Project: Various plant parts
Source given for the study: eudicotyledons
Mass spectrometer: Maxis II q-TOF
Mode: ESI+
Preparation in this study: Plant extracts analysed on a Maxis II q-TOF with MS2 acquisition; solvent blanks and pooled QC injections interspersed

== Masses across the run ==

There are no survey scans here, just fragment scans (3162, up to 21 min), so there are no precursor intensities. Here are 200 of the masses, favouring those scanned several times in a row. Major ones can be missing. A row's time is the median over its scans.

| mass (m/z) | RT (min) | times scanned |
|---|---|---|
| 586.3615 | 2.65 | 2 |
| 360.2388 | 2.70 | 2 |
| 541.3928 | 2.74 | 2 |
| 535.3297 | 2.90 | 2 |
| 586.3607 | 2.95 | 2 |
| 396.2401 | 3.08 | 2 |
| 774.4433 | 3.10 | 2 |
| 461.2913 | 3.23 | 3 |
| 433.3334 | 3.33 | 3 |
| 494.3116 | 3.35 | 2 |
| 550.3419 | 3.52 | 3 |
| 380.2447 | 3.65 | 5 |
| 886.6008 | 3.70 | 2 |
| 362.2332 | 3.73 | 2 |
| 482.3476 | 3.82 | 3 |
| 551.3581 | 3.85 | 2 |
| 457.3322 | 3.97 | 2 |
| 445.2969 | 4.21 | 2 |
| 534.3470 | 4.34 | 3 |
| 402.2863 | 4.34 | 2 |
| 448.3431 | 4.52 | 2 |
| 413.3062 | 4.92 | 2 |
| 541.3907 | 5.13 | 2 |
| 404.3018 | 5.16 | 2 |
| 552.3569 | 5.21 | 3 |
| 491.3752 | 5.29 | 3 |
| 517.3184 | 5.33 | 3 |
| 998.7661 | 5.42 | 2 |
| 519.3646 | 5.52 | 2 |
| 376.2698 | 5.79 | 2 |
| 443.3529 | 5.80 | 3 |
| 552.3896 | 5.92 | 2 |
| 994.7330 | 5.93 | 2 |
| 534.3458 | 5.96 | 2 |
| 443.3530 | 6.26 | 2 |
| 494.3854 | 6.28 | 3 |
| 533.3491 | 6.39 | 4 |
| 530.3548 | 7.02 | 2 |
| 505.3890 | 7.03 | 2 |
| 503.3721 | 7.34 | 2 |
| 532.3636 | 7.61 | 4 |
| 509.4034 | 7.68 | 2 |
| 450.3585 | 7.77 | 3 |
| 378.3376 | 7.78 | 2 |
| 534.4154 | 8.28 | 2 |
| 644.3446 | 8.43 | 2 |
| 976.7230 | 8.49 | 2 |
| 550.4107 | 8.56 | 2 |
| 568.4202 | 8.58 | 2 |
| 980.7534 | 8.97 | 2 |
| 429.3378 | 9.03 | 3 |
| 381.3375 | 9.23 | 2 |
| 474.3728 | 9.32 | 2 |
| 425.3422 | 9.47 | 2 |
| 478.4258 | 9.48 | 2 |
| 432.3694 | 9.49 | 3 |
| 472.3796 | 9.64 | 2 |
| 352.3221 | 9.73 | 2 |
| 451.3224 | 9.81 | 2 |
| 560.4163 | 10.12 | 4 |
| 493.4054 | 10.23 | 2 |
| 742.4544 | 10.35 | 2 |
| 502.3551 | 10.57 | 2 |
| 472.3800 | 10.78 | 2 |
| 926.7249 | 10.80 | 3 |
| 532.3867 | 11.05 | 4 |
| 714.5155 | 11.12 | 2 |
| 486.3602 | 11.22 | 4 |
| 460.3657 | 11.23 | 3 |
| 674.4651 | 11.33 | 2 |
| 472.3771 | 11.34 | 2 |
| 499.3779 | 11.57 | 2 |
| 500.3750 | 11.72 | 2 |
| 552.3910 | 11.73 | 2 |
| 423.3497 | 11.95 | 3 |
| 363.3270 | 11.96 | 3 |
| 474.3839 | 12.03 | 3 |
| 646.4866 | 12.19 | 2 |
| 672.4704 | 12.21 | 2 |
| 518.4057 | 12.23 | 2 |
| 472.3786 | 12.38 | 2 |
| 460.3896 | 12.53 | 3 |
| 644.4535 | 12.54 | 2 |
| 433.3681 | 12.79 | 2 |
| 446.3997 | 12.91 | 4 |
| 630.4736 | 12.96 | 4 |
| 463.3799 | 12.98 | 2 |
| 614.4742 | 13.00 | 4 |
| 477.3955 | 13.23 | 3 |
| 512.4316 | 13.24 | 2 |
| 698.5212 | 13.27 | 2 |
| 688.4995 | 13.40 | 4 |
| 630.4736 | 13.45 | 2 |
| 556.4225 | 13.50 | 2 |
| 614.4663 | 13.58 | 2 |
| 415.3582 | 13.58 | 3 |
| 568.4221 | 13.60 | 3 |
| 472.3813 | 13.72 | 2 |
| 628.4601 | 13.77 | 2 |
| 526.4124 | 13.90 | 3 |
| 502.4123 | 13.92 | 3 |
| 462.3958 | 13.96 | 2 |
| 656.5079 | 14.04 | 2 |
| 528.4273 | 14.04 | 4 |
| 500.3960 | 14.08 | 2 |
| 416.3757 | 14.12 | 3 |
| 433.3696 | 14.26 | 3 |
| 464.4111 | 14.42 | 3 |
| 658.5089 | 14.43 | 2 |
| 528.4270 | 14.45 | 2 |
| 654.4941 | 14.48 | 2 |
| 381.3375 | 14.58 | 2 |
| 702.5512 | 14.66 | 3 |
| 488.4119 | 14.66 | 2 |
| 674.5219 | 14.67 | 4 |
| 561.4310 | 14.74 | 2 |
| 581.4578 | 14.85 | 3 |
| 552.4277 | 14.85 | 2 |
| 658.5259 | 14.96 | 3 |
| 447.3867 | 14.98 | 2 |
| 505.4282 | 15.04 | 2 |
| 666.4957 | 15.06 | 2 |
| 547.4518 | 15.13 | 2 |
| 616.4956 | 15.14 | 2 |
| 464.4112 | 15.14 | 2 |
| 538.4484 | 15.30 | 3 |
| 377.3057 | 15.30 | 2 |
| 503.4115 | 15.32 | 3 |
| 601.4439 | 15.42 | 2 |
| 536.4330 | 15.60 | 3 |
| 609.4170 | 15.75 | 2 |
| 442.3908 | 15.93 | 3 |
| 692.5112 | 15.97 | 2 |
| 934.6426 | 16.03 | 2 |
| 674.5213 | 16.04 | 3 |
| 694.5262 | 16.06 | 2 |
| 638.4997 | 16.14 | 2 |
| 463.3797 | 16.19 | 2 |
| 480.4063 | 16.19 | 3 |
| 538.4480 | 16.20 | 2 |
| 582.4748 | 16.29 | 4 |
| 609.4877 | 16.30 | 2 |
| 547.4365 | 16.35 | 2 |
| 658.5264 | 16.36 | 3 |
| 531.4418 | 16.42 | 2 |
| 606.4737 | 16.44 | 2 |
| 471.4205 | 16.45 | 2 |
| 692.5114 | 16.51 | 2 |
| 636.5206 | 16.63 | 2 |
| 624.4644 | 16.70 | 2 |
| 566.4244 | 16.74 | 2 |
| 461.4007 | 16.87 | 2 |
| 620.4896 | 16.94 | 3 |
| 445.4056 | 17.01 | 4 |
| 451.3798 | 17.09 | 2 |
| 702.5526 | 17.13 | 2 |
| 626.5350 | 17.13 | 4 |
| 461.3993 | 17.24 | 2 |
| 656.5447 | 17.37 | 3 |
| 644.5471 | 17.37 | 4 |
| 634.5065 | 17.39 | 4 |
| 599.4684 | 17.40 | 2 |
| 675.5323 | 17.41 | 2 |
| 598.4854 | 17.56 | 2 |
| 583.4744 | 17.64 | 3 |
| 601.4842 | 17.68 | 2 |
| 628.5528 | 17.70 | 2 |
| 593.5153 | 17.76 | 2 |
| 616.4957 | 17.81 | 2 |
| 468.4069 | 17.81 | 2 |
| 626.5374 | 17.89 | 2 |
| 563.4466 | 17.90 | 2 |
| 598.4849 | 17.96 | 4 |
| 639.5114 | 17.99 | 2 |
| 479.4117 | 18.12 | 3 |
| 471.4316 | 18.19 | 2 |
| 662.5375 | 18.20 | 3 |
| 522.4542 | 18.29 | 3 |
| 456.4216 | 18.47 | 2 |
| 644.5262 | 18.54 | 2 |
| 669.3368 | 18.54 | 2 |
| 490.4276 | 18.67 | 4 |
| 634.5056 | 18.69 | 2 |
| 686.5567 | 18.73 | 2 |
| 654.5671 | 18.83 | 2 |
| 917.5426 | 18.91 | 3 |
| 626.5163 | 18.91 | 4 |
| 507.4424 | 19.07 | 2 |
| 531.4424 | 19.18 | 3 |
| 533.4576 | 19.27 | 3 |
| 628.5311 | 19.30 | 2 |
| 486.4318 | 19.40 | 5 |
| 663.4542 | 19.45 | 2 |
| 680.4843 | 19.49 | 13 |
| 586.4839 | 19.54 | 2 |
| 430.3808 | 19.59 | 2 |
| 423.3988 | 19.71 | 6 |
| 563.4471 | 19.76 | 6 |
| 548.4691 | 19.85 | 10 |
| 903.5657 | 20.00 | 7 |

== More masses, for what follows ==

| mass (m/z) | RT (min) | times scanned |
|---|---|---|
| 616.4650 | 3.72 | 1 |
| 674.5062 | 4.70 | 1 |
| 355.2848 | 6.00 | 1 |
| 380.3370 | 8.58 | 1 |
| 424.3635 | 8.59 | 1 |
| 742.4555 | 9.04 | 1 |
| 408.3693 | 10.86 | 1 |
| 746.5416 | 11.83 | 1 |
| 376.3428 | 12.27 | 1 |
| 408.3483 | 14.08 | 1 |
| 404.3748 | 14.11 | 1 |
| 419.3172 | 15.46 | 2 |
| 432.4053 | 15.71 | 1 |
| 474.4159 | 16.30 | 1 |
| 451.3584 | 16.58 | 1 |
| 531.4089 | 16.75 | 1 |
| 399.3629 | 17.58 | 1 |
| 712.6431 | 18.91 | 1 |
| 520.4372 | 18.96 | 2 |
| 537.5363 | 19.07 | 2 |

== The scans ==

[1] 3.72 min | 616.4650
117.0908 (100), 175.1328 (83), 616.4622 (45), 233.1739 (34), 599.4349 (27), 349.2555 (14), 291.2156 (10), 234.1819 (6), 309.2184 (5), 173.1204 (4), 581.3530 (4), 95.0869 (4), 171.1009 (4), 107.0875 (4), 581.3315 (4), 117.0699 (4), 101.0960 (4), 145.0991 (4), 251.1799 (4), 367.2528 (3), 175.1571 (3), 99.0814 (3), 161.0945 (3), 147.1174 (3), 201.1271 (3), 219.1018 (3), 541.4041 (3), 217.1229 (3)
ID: [M+NH4]+ of C30H62O11; probably PPG (10), CC(O)COC(C)COC(C)COC(C)COC(C)COC(C)COC(C)COC(C)COC(C)COC(C)CO or a near isomer. Confidence 0.89. Likely class: Organooxygen compounds.
Peaks: 95.0869 C7H11+ | 117.0908 C6H13O2+ | 175.1328 C9H19O3+ | 599.4349 C30H63O11+ | 616.4622 precursor
Structure candidates for C30H62O11 [M+NH4]+, most likely first: PPG (10), CC(O)COC(C)COC(C)COC(C)COC(C)COC(C)COC(C)COC(C)COC(C)COC(C)CO (0.45) | CC(O)COC(C)COC(C)COC(C)COC(C)COCC(C)OCC(C)OCC(C)OCC(C)OCC(C)O (0.10) | not listed (0.45)

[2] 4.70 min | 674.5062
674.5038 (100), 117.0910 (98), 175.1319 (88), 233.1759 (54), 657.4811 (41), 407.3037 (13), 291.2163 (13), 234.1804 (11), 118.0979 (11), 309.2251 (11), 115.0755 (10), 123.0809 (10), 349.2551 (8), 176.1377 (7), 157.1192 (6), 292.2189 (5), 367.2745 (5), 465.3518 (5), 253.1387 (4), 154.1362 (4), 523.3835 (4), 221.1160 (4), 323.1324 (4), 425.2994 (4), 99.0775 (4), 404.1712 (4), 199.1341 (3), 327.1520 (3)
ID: [M+NH4]+ of C33H68O12; a weak lead is PPG (11), CC(O)COC(C)COC(C)COC(C)COC(C)COC(C)COC(C)COC(C)COC(C)COC(C)COC(C)CO or something close to it. Confidence 0.59. Likely class: Organooxygen compounds.
Peaks: 115.0755 C6H11O2+ | 117.0910 C6H13O2+ | 123.0809 C8H11O+ | 233.1759 C12H25O4+ | 291.2163 C15H31O5+ | 349.2551 C25H33O+ | 657.4811 C33H69O12+ | 674.5038 precursor
Structure candidates for C33H68O12 [M+NH4]+, most likely first: PPG (11), CC(O)COC(C)COC(C)COC(C)COC(C)COC(C)COC(C)COC(C)COC(C)COC(C)COC(C)CO (0.35) | not listed (0.65)

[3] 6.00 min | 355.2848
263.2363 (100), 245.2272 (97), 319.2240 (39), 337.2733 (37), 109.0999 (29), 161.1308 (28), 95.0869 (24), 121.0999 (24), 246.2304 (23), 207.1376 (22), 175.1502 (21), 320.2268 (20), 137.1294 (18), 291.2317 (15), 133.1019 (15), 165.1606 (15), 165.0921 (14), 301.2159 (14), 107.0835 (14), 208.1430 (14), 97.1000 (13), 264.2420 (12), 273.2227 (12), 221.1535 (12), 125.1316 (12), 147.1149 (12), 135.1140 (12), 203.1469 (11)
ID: Likely the lipid MG 18:2 (C21H38O4, [M+H]+).

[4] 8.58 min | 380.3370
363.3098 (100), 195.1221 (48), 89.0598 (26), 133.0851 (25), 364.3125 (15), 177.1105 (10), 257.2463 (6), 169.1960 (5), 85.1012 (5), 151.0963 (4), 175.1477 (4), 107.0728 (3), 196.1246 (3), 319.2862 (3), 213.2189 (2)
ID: 3,6,9,12-Tetraoxatetracosan-1-ol, CCCCCCCCCCCCOCCOCCOCCOCCO or a close isomer (C20H42O5, [M+NH4]+). Confidence 0.94. Likely class: Organooxygen compounds.
Peaks: 85.1012 C6H13+ | 169.1960 C12H25+ | 363.3098 C20H43O5+
Structure candidates for C20H42O5 [M+NH4]+, most likely first: 3,6,9,12-Tetraoxatetracosan-1-ol, CCCCCCCCCCCCOCCOCCOCCOCCO (0.42) | not listed (0.58)

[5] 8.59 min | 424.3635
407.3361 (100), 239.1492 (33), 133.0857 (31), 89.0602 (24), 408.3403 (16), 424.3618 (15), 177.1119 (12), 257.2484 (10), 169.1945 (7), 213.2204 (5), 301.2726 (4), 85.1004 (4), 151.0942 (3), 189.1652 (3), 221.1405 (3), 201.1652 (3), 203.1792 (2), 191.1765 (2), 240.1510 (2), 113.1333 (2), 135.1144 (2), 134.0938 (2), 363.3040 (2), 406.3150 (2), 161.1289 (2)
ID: [M+NH4]+ of C22H46O6; probably Laureth-5, CCCCCCCCCCCCOCCOCCOCCOCCOCCO or a near isomer. Confidence 0.88. Likely class: Organooxygen compounds.
Peaks: 239.1492 C10H23O6+ | 407.3361 C22H47O6+ | 424.3618 precursor
Structure candidates for C22H46O6 [M+NH4]+, most likely first: Laureth-5, CCCCCCCCCCCCOCCOCCOCCOCCOCCO (0.38) | not listed (0.62)

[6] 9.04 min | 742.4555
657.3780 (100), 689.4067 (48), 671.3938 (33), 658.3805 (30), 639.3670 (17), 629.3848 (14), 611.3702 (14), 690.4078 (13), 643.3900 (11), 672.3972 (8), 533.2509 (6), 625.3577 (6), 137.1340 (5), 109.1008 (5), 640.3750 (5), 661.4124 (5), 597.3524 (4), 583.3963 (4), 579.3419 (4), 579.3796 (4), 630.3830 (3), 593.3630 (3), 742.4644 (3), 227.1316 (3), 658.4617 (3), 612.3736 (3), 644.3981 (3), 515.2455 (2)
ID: [M+NH4]+ of C42H60O10; best candidate, uncertain: Alterbrassinoid D, COCC1(O)CCC2C1=CC1(CC3C(=O)C(C(C)C)=C4CC(O)C(C)C5CCC(O)(COC)C5=CC43C)C(=O)OC(=O)C(C(C)C)=C1CC(O)C2C. Confidence 0.51.
Peaks: 109.1008 C8H13+ | 137.1340 C10H17+ | 611.3702 C32H53NO10+• | 625.3577 C40H49O6+ | 629.3848 C40H53O6+ | 639.3670 C41H51O6+ | 657.3780 C41H53O7+ | 661.4124 C41H57O7+ | 671.3938 C42H55O7+ | 689.4067 C42H57O8+
Structure candidates for C42H60O10 [M+NH4]+, most likely first: Alterbrassinoid D, COCC1(O)CCC2C1=CC1(CC3C(=O)C(C(C)C)=C4CC(O)C(C)C5CCC(O)(COC)C5=CC43C)C(=O)OC(=O)C(C(C)C)=C1CC(O)C2C (0.51) | not listed (0.49)

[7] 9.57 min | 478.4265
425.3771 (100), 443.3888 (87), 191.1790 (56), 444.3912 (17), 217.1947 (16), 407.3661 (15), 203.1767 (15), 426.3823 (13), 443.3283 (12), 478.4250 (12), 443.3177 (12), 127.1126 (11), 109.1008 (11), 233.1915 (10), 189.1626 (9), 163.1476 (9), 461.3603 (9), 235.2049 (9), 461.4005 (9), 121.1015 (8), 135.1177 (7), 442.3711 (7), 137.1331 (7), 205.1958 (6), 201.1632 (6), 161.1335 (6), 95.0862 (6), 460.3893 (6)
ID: [M+NH4]+ of C30H52O3; a weak lead is Cabraleadiol, CC(C)(O)C1CCC(C)(C2CCC3(C)C2CCC2C4(C)CCC(O)C(C)(C)C4CCC23C)O1 or something close to it. Confidence 0.51.
Peaks: 95.0862 C7H11+ | 109.1008 C8H13+ | 127.1126 C8H15O+ | 137.1331 C10H17+ | 191.1790 C14H23+ | 205.1958 C15H25+ | 217.1947 C16H25+ | 233.1915 C16H25O+ | 407.3661 C30H47+ | 425.3771 C30H49O+ | 443.3888 C30H51O2+ | 461.4005 C30H53O3+ | 478.4250 precursor
Structure candidates for C30H52O3 [M+NH4]+, most likely first: Cabraleadiol, CC(C)(O)C1CCC(C)(C2CCC3(C)C2CCC2C4(C)CCC(O)C(C)(C)C4CCC23C)O1 (0.18) | C=C(CCC(O)C(C)(C)O)C1CCC2(C)C1CCC1C3(C)CCC(O)C(C)(C)C3CCC12C (0.04) | Protopanaxadiol, CC(C)=CCCC(C)(O)C1CCC2(C)C1C(O)CC1C3(C)CCC(O)C(C)(C)C3CCC12C (0.03) | not listed (0.75)

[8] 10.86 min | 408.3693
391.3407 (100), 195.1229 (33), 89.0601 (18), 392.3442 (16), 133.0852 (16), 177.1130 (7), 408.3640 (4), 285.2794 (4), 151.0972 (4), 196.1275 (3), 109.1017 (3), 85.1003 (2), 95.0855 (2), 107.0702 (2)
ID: [M+NH4]+ of C22H46O5; a weak lead is 2-[2-[2-(2-tetradecoxyethoxy)ethoxy]ethoxy]ethanol, CCCCCCCCCCCCCCOCCOCCOCCOCCO or something close to it. Confidence 0.62. Likely class: Organooxygen compounds.
Peaks: 195.1229 C8H19O5+ | 391.3407 C22H47O5+

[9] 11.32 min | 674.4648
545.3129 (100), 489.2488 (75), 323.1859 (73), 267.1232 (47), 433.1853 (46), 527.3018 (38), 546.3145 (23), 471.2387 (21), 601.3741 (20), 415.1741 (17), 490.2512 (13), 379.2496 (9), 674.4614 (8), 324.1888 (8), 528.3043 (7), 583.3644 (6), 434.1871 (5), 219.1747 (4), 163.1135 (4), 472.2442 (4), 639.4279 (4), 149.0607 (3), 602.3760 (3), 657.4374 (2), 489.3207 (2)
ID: [M+NH4]+ of C39H60O8; a weak lead is CC(C)(C)c1cc(CCC(=O)OCC(CO)(CO)COC(=O)CCc2cc(C(C)(C)C)c(O)c(C(C)(C)C)c2)cc(C(C)(C)C)c1O or something close to it. Confidence 0.52. Likely class: Benzene and substituted derivatives.
Peaks: 163.1135 C11H15O+ | 219.1747 C15H23O+ | 267.1232 C14H19O5+ | 323.1859 C18H27O5+ | 379.2496 C22H35O5+ | 433.1853 C23H29O8+ | 489.2488 C27H37O8+ | 545.3129 C31H45O8+ | 601.3741 C35H53O8+ | 674.4614 precursor
Structure candidates for C39H60O8 [M+NH4]+, most likely first: CC(C)(C)c1cc(CCC(=O)OCC(CO)(CO)COC(=O)CCc2cc(C(C)(C)C)c(O)c(C(C)(C)C)c2)cc(C(C)(C)C)c1O (0.43) | not listed (0.57)

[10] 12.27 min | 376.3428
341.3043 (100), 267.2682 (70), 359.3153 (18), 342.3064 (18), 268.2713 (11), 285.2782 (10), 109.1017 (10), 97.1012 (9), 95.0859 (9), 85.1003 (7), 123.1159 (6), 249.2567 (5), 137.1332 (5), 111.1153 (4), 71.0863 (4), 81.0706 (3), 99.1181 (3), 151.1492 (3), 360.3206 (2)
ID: Level 3: C21H42O4 | [M+NH4]+ | MG 18:0 or isomer. Branching and the place of the chain on the backbone are not determined. Belongs to monoacylglycerol.
Peaks: 71.0863 C5H11+ | 81.0706 C6H9+ | 95.0859 C7H11+ | 97.1012 C7H13+ | 99.1181 C7H15+ | 109.1017 C8H13+ | 137.1332 C10H17+ | 285.2782 C18H37O2+ | 341.3043 C21H41O3+

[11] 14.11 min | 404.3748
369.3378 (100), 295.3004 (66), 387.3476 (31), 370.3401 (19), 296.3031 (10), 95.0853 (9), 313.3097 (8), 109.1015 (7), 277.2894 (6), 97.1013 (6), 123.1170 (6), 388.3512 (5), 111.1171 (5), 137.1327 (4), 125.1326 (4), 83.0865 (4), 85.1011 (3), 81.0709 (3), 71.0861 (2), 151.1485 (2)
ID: A weak lead: MG 20:0, C23H46O4, [M+NH4]+. Confidence 0.50.
Peaks: 95.0853 C7H11+ | 97.1013 C7H13+ | 109.1015 C8H13+ | 111.1171 C8H15+ | 125.1326 C9H17+ | 137.1327 C10H17+ | 277.2894 C20H37+ | 295.3004 C20H39O+ | 313.3097 C20H41O2+ | 369.3378 C23H45O3+ | 387.3476 C23H47O4+

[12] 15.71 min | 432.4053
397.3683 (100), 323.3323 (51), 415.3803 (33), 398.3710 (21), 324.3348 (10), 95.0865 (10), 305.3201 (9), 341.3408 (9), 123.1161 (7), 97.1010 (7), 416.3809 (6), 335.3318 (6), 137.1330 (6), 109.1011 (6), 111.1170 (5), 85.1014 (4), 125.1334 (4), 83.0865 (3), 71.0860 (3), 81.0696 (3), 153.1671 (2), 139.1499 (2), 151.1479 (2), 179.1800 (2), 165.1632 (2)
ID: A weak lead: MG 22:0, C25H50O4, [M+NH4]+. Confidence 0.63.
Peaks: 85.1014 C6H13+ | 95.0865 C7H11+ | 97.1010 C7H13+ | 109.1011 C8H13+ | 111.1170 C8H15+ | 137.1330 C10H17+ | 305.3201 C22H41+ | 323.3323 C22H43O+ | 335.3318 C23H43O+ | 341.3408 C22H45O2+ | 397.3683 C25H49O3+ | 415.3803 C25H51O4+

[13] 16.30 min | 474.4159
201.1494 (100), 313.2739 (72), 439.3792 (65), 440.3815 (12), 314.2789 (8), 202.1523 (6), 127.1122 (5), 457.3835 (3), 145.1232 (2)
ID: diacylglycerol; DG 8:0_16:0; C27H52O5; [M+NH4]+.
Peaks: 127.1122 C8H15O+ | 201.1494 C11H21O3+ | 313.2739 C19H37O3+ | 439.3792 C27H51O4+

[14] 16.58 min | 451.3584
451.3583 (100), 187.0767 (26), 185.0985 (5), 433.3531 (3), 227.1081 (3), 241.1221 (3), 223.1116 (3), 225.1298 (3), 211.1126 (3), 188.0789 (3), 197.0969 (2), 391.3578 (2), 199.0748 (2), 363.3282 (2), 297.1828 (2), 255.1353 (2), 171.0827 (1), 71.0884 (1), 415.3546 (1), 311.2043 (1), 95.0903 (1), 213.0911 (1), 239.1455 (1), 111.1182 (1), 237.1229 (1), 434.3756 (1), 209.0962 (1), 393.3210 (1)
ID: [M+H]+ of C31H46O2; a weak lead is Phylloquinone, CC(=CCC1=C(C)C(=O)c2ccccc2C1=O)CCCC(C)CCCC(C)CCCC(C)C or something close to it. Confidence 0.59. Likely class: Prenol lipids.
Peaks: 111.1182 C8H15+ | 187.0767 C12H11O2+ | 197.0969 C14H13O+ | 199.0748 C13H11O2+ | 211.1126 C15H15O+ | 213.0911 C14H13O2+ | 223.1116 C16H15O+ | 225.1298 C16H17O+ | 227.1081 C15H15O2+ | 239.1455 C17H19O+ | 241.1221 C16H17O2+ | 363.3282 C24H43O2+ | 451.3583 precursor
Structure candidates, most likely first: Phylloquinone, CC(=CCC1=C(C)C(=O)c2ccccc2C1=O)CCCC(C)CCCC(C)CCCC(C)C as [M+H]+ (0.24) | Cc1c2c(c3ccccc3c1O)OC(C)(CCCC(C)CCCC(C)CCCC(C)C)C=C2 as [M+H]+ (0.12) | 2-Hydroxy-vitamin K, CC(=CCC1C(=O)c2ccccc2C(=O)C1(C)O)CCCC(C)CCCC(C)CCCC(C)C as [M+H-H2O]+ (0.04) | 3-hydroxy-2-methyl-3-phytyl-2,3-dihydro-1,4-naphthoquinone, CC(=CCC1(O)C(=O)c2ccccc2C(=O)C1C)CCCC(C)CCCC(C)CCCC(C)C as [M+H-H2O]+ (0.03) | not listed (0.57)

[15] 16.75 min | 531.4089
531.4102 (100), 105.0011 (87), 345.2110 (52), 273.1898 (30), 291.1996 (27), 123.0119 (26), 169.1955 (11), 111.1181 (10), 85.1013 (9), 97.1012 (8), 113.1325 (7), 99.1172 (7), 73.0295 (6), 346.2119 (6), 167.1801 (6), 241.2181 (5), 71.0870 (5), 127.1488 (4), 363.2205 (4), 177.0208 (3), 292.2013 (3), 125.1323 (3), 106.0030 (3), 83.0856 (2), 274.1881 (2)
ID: Level 2: C30H58O5S | [M+H]+ | CCCCCCCCCCCCOC(=O)CCSCCC(=O)OCCCCCCC(O)CCCCC The spectrum does not place double bonds or branches. (Carboxylic acids and derivatives).
Peaks: 73.0295 C3H5O2+ | 83.0856 C6H11+ | 85.1013 C6H13+ | 97.1012 C7H13+ | 99.1172 C7H15+ | 105.0011 C3H5O2S+ | 111.1181 C8H15+ | 113.1325 C8H17+ | 123.0119 C3H7O3S+ | 125.1323 C9H17+ | 127.1488 C9H19+ | 167.1801 C12H23+ | 169.1955 C12H25+ | 241.2181 C15H29O2+ | 273.1898 C15H29O2S+ | 291.1996 C15H31O3S+ | 345.2110 C18H33O4S+ | 363.2205 C18H35O5S+ | 531.4102 precursor

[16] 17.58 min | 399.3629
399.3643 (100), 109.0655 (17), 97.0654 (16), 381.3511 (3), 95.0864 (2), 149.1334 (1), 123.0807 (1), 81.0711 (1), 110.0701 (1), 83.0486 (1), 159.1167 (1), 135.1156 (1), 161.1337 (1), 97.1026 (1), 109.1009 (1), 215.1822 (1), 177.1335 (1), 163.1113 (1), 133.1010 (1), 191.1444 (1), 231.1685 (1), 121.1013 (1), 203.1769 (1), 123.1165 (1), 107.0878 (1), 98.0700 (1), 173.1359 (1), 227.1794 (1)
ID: [M+H]+ of C28H46O; best candidate, uncertain: campest-4-en-3-one, CC(C)C(C)CCC(C)C1CCC2C3CCC4=CC(=O)CCC4(C)C3CCC12C. Confidence 0.59. Likely class: Steroids and steroid derivatives.
Peaks: 81.0711 C6H9+ | 83.0486 C5H7O+ | 95.0864 C7H11+ | 97.0654 C6H9O+ | 97.1026 C7H13+ | 109.0655 C7H9O+ | 109.1009 C8H13+ | 123.0807 C8H11O+ | 163.1113 C11H15O+ | 191.1444 C13H19O+ | 381.3511 C28H45+ | 399.3643 precursor
Structure candidates for C28H46O [M+H]+, most likely first: campest-4-en-3-one, CC(C)C(C)CCC(C)C1CCC2C3CCC4=CC(=O)CCC4(C)C3CCC12C (0.59) | CCC(C)CCCC(C)C1CCC2C3CCC4=CC(=O)CCC4(C)C3CCC12C (0.03) | not listed (0.38)

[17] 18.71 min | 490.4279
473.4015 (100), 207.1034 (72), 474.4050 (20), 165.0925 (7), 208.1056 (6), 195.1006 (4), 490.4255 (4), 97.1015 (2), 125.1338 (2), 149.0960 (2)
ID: [M+NH4]+ of C31H52O3; probably alpha-TOCHOPHERYL ACETATE, CC(=O)Oc1c(C)c(C)c2c(c1C)CCC(C)(CCCC(C)CCCC(C)CCCC(C)C)O2 or a near isomer. Confidence 0.77. Likely class: Prenol lipids.
Peaks: 165.0925 C10H13O2+ | 207.1034 C12H15O3+ | 473.4015 C31H53O3+ | 490.4255 precursor

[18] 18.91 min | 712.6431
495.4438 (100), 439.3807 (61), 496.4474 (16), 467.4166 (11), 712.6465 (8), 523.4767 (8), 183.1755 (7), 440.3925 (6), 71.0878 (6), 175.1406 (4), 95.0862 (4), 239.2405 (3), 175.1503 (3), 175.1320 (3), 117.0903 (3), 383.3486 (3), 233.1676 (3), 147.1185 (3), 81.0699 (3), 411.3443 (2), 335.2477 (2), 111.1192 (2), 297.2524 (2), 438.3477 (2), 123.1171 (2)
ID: Lipid: TG 40:0 (C43H82O6, [M+NH4]+).
Peaks: 183.1755 C12H23O+ | 439.3807 C27H51O4+ | 495.4438 C31H59O4+ | 523.4767 C33H63O4+ | 712.6465 precursor

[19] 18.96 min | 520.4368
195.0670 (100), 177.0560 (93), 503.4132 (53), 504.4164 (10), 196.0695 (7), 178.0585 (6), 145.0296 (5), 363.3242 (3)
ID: [M+NH4]+ of C32H54O4; a weak lead is Docosyl trans-ferulate, CCCCCCCCCCCCCCCCCCCCCCOC(=O)C=Cc1ccc(O)c(OC)c1 or something close to it. Confidence 0.65. Likely class: Cinnamic acids and derivatives.
Peaks: 145.0296 C9H5O2+ | 177.0560 C10H9O3+ | 195.0670 C10H11O4+ | 503.4132 C32H55O4+

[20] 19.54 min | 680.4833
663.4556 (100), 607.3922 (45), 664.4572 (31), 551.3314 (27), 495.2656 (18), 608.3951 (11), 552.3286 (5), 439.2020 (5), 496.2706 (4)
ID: Likely Tris(2,4-di-tert-butylphenyl)phosphate, CC(C)(C)c1ccc(OP(=O)(Oc2ccc(C(C)(C)C)cc2C(C)(C)C)Oc2ccc(C(C)(C)C)cc2C(C)(C)C)c(C(C)(C)C)c1 (C42H63O4P, [M+NH4]+). Confidence 0.74. Likely class: Organic phosphoric acids and derivatives. A better scan would help confirm this.
Peaks: 439.2020 C26H32O4P+ | 495.2656 C30H40O4P+ | 551.3314 C34H48O4P+ | 552.3286 C33H47NO4P+ | 607.3922 C38H56O4P+ | 663.4556 C42H64O4P+
Structure candidates for C42H63O4P [M+NH4]+, most likely first: Tris(2,4-di-tert-butylphenyl)phosphate, CC(C)(C)c1ccc(OP(=O)(Oc2ccc(C(C)(C)C)cc2C(C)(C)C)Oc2ccc(C(C)(C)C)cc2C(C)(C)C)c(C(C)(C)C)c1 (0.74) | not listed (0.26)

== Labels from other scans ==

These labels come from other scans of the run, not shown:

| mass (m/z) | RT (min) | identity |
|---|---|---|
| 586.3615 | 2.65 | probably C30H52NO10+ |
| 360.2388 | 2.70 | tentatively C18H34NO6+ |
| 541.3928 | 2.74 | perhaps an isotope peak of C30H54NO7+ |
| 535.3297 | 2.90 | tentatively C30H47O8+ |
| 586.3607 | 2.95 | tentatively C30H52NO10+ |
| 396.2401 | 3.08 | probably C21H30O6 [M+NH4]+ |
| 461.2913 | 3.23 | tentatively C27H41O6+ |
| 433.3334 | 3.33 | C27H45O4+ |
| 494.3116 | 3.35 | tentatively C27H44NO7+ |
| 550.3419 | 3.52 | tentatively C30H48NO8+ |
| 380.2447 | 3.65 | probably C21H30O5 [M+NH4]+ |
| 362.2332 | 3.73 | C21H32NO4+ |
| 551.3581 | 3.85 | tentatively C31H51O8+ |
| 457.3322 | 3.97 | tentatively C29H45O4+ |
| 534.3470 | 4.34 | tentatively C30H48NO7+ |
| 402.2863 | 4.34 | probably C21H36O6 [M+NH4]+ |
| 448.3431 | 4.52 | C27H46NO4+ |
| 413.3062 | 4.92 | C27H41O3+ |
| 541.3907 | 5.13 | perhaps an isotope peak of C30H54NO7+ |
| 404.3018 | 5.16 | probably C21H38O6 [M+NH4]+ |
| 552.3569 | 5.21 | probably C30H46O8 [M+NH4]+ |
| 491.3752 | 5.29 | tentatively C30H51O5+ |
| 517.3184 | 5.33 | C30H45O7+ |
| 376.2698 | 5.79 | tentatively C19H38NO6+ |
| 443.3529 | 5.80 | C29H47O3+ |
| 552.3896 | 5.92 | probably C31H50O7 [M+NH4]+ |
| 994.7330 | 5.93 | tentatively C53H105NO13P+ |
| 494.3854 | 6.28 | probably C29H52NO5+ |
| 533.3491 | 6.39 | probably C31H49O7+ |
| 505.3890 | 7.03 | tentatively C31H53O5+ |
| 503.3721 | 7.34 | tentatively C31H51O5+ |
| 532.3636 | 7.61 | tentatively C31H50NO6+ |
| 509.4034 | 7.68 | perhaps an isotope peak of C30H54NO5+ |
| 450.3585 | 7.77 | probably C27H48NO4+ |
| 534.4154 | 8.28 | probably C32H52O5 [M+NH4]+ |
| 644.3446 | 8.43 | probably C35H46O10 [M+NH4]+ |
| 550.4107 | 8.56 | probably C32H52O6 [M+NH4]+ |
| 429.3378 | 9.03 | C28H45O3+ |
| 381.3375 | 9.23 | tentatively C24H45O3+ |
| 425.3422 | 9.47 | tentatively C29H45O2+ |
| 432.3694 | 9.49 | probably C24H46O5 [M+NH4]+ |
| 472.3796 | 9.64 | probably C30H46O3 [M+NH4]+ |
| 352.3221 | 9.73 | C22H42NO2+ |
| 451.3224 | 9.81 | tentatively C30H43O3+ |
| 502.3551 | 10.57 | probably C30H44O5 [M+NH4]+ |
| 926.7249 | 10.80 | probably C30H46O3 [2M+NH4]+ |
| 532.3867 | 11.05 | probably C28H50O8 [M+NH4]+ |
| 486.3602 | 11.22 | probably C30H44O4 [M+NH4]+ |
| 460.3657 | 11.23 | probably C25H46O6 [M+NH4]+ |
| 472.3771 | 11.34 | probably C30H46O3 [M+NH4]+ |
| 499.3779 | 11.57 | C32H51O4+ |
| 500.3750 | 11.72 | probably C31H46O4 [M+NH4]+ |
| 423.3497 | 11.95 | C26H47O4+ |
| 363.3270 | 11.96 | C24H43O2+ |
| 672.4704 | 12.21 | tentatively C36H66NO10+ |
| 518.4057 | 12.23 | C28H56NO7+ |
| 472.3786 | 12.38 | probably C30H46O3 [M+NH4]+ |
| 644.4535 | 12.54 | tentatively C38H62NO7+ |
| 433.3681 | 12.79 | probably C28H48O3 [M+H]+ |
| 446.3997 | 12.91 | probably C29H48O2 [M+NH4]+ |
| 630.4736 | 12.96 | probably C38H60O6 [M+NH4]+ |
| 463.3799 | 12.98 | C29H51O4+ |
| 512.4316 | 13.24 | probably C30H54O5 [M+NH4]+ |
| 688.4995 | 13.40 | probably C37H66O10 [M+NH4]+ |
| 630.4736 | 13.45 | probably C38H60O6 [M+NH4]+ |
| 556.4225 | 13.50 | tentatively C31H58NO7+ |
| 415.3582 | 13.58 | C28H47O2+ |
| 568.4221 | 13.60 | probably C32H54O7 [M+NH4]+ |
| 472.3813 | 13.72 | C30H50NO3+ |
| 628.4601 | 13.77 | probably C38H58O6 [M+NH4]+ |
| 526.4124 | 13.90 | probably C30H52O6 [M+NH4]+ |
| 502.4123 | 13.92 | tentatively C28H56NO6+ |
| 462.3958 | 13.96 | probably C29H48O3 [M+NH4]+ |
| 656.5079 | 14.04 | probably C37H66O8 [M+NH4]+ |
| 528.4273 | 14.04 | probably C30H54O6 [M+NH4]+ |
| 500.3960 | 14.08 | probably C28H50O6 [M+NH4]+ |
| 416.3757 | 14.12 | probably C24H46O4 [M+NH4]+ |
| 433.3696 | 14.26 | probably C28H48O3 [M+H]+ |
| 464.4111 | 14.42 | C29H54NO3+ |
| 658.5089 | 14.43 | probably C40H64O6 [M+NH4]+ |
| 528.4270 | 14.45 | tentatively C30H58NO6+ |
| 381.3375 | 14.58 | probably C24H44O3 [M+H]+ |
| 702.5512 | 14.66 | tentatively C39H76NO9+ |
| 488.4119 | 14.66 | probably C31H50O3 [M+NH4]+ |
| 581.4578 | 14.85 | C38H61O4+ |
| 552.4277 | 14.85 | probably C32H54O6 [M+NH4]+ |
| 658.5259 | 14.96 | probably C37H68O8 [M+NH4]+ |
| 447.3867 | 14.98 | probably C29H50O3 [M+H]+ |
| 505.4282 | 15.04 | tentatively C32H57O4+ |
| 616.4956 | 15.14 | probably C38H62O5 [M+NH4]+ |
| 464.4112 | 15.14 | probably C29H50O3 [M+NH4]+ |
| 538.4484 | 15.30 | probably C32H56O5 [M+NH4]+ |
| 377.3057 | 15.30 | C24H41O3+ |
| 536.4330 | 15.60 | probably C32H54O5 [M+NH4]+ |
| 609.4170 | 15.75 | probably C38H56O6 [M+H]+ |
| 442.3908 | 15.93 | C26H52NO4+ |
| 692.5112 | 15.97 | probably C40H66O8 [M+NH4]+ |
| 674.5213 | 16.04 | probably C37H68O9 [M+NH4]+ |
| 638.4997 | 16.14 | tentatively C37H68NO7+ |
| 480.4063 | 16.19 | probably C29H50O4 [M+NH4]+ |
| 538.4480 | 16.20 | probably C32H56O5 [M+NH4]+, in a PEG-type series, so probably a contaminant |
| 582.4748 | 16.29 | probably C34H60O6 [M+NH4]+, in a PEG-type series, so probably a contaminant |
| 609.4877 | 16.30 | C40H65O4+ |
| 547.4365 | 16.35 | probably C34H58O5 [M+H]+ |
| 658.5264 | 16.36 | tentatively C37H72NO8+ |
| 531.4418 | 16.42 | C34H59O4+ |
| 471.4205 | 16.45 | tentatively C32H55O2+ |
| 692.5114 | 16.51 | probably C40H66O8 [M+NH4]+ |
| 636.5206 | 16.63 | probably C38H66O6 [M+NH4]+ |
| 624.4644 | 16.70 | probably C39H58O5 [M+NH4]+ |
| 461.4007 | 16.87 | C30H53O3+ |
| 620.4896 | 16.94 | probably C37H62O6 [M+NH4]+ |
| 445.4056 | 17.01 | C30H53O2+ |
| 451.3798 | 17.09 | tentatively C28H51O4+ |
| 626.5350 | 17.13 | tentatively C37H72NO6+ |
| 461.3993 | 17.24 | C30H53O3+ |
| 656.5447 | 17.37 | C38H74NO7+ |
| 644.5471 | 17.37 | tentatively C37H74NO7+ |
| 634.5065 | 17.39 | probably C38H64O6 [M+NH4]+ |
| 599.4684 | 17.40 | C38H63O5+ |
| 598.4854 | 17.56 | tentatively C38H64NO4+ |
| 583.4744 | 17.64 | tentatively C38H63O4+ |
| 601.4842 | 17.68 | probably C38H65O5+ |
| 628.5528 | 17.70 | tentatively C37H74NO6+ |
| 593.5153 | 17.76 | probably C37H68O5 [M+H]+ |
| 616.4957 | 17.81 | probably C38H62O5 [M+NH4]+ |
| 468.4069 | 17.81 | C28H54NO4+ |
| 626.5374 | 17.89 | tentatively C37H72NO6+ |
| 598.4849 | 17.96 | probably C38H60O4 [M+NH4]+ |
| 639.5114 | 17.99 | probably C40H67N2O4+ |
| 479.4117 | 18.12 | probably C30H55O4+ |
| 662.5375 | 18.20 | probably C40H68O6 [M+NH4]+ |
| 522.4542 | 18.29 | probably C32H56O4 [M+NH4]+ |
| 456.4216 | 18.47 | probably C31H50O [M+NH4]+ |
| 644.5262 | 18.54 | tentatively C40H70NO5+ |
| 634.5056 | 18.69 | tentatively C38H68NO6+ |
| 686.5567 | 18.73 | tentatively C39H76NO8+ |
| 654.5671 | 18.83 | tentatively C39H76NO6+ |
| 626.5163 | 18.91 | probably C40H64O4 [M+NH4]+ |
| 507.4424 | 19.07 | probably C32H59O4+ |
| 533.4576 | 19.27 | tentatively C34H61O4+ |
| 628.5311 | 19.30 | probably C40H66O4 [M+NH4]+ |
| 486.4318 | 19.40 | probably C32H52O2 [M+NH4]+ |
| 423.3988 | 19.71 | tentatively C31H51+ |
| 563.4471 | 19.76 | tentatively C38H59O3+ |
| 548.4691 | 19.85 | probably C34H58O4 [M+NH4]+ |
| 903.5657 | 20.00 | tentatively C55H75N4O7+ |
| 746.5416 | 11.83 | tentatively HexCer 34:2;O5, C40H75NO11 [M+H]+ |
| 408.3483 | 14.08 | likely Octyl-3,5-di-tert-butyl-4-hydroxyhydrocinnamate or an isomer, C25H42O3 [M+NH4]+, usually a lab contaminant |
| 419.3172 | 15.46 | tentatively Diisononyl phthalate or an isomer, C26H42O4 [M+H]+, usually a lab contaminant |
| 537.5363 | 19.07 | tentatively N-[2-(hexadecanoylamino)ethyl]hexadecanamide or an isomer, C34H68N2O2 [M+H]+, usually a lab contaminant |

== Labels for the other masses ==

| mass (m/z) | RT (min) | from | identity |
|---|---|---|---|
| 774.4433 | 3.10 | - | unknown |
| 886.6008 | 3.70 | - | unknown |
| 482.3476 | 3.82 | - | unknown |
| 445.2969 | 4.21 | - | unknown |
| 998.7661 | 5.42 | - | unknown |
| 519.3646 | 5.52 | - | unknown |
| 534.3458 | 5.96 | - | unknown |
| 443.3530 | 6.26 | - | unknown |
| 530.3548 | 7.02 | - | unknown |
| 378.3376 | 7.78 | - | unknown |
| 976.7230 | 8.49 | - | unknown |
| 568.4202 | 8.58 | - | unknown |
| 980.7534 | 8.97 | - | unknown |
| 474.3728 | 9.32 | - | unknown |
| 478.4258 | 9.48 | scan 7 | tentatively Cabraleadiol or an isomer, C30H52O3 [M+NH4]+ |
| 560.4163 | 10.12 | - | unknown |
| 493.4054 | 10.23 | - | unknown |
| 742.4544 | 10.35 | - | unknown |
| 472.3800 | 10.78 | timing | probably [M+NH4]+ of the molecule that gives 926.7249 (C30H46O3) |
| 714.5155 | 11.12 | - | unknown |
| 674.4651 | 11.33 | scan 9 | tentatively CC(C)(C)c1cc(CCC(=O)OCC(CO)(CO)COC(=O)CCc2cc(C(C)(C)C)c(O)c(C(C)(C)C)c2)cc(C(C)(C)C)c1O or an isomer, C39H60O8 [M+NH4]+, usually a lab contaminant |
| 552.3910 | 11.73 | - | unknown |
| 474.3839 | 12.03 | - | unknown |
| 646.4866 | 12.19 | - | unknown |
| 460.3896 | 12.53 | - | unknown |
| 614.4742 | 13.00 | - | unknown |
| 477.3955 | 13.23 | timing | probably [M+H-H2O]+ of the molecule that gives 512.4316 (C30H54O5) |
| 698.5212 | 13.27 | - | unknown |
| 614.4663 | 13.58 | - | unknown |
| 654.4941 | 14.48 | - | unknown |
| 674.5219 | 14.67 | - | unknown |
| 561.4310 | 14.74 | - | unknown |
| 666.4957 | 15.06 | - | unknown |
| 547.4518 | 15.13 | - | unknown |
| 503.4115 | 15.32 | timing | probably [M+H-H2O]+ of the molecule that gives 538.4484 (C32H56O5) |
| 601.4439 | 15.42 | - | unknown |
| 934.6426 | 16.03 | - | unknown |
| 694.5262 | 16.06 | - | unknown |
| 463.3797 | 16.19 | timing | probably [M+H]+ of the molecule that gives 480.4063 (C29H50O4) |
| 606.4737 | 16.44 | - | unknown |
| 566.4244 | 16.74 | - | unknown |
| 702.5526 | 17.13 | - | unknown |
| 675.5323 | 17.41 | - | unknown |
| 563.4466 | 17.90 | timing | probably [M+H-H2O]+ of the molecule that gives 598.4849 (C38H60O4) |
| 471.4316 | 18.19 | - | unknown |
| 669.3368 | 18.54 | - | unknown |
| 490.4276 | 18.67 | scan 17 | likely alpha-TOCHOPHERYL ACETATE or an isomer, C31H52O3 [M+NH4]+ |
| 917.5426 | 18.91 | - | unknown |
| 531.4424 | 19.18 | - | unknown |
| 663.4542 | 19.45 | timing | probably [M+H]+ of the molecule that gives 680.4843 (likely Tris(2,4-di-tert-butylphenyl)phosphate), usually a lab contaminant |
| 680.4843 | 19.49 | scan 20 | likely Tris(2,4-di-tert-butylphenyl)phosphate, C42H63O4P [M+NH4]+, usually a lab contaminant |
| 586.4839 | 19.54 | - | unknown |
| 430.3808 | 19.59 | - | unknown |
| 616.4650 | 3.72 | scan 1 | likely PPG (10) or an isomer, C30H62O11 [M+NH4]+, usually a lab contaminant |
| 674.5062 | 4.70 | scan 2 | tentatively PPG (11) or an isomer, C33H68O12 [M+NH4]+, usually a lab contaminant |
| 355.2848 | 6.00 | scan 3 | likely MG 18:2, C21H38O4 [M+H]+ |
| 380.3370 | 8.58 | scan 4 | 3,6,9,12-Tetraoxatetracosan-1-ol or an isomer, C20H42O5 [M+NH4]+, usually a lab contaminant |
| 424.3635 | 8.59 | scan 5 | likely Laureth-5 or an isomer, C22H46O6 [M+NH4]+, usually a lab contaminant |
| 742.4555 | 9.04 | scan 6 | tentatively Alterbrassinoid D, C42H60O10 [M+NH4]+ |
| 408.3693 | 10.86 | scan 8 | tentatively 2-[2-[2-(2-tetradecoxyethoxy)ethoxy]ethoxy]ethanol or an isomer, C22H46O5 [M+NH4]+, usually a lab contaminant |
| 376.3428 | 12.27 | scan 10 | tentatively MG 18:0 or an isomer, C21H42O4 [M+NH4]+ |
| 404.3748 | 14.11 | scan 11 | tentatively MG 20:0, C23H46O4 [M+NH4]+ |
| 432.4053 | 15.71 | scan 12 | tentatively MG 22:0, C25H50O4 [M+NH4]+ |
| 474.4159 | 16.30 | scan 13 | DG 8:0_16:0, C27H52O5 [M+NH4]+ |
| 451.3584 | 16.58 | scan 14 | tentatively Phylloquinone or an isomer, C31H46O2 [M+H]+ |
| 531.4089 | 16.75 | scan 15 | putatively CCCCCCCCCCCCOC(=O)CCSCCC(=O)OCCCCCCC(O)CCCCC or an isomer, C30H58O5S [M+H]+, usually a lab contaminant |
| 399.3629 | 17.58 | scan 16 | tentatively campest-4-en-3-one, C28H46O [M+H]+ |
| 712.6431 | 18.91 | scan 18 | TG 40:0, C43H82O6 [M+NH4]+ |
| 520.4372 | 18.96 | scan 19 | tentatively Docosyl trans-ferulate or an isomer, C32H54O4 [M+NH4]+ |

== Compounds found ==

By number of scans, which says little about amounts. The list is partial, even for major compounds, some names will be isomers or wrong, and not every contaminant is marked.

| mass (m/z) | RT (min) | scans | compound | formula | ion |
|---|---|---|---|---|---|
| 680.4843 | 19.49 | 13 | likely Tris(2,4-di-tert-butylphenyl)phosphate, usually a lab contaminant | C42H63O4P | [M+NH4]+ |
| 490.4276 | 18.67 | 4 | likely alpha-TOCHOPHERYL ACETATE or an isomer | C31H52O3 | [M+NH4]+ |
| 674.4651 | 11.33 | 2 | tentatively CC(C)(C)c1cc(CCC(=O)OCC(CO)(CO)COC(=O)CCc2cc(C(C)(C)C)c(O)c(C(C)(C)C)c2)cc(C(C)(C)C)c1O or an isomer, usually a lab contaminant | C39H60O8 | [M+NH4]+ |
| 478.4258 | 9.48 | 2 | tentatively Cabraleadiol or an isomer | C30H52O3 | [M+NH4]+ |
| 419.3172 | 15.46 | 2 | tentatively Diisononyl phthalate or an isomer, usually a lab contaminant | C26H42O4 | [M+H]+ |
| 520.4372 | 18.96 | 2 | tentatively Docosyl trans-ferulate or an isomer | C32H54O4 | [M+NH4]+ |
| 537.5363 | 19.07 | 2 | tentatively N-[2-(hexadecanoylamino)ethyl]hexadecanamide or an isomer, usually a lab contaminant | C34H68N2O2 | [M+H]+ |
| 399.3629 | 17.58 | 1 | tentatively campest-4-en-3-one | C28H46O | [M+H]+ |
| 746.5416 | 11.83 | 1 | tentatively HexCer 34:2;O5 | C40H75NO11 | [M+H]+ |
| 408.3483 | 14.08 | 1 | likely Octyl-3,5-di-tert-butyl-4-hydroxyhydrocinnamate or an isomer, usually a lab contaminant | C25H42O3 | [M+NH4]+ |
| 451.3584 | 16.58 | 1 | tentatively Phylloquinone or an isomer | C31H46O2 | [M+H]+ |
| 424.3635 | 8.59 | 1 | likely Laureth-5 or an isomer, usually a lab contaminant | C22H46O6 | [M+NH4]+ |
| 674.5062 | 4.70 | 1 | tentatively PPG (11) or an isomer, usually a lab contaminant | C33H68O12 | [M+NH4]+ |
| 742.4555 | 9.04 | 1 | tentatively Alterbrassinoid D | C42H60O10 | [M+NH4]+ |
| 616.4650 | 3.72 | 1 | likely PPG (10) or an isomer, usually a lab contaminant | C30H62O11 | [M+NH4]+ |
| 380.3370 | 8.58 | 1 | 3,6,9,12-Tetraoxatetracosan-1-ol or an isomer, usually a lab contaminant | C20H42O5 | [M+NH4]+ |
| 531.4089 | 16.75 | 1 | putatively CCCCCCCCCCCCOC(=O)CCSCCC(=O)OCCCCCCC(O)CCCCC or an isomer, usually a lab contaminant | C30H58O5S | [M+H]+ |
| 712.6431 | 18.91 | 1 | TG 40:0 | C43H82O6 | [M+NH4]+ |
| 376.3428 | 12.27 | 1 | tentatively MG 18:0 or an isomer | C21H42O4 | [M+NH4]+ |
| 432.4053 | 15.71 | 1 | tentatively MG 22:0 | C25H50O4 | [M+NH4]+ |
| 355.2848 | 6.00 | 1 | likely MG 18:2 | C21H38O4 | [M+H]+ |
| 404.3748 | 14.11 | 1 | tentatively MG 20:0 | C23H46O4 | [M+NH4]+ |
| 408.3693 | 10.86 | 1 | tentatively 2-[2-[2-(2-tetradecoxyethoxy)ethoxy]ethoxy]ethanol or an isomer, usually a lab contaminant | C22H46O5 | [M+NH4]+ |
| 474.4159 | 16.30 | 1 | DG 8:0_16:0 | C27H52O5 | [M+NH4]+ |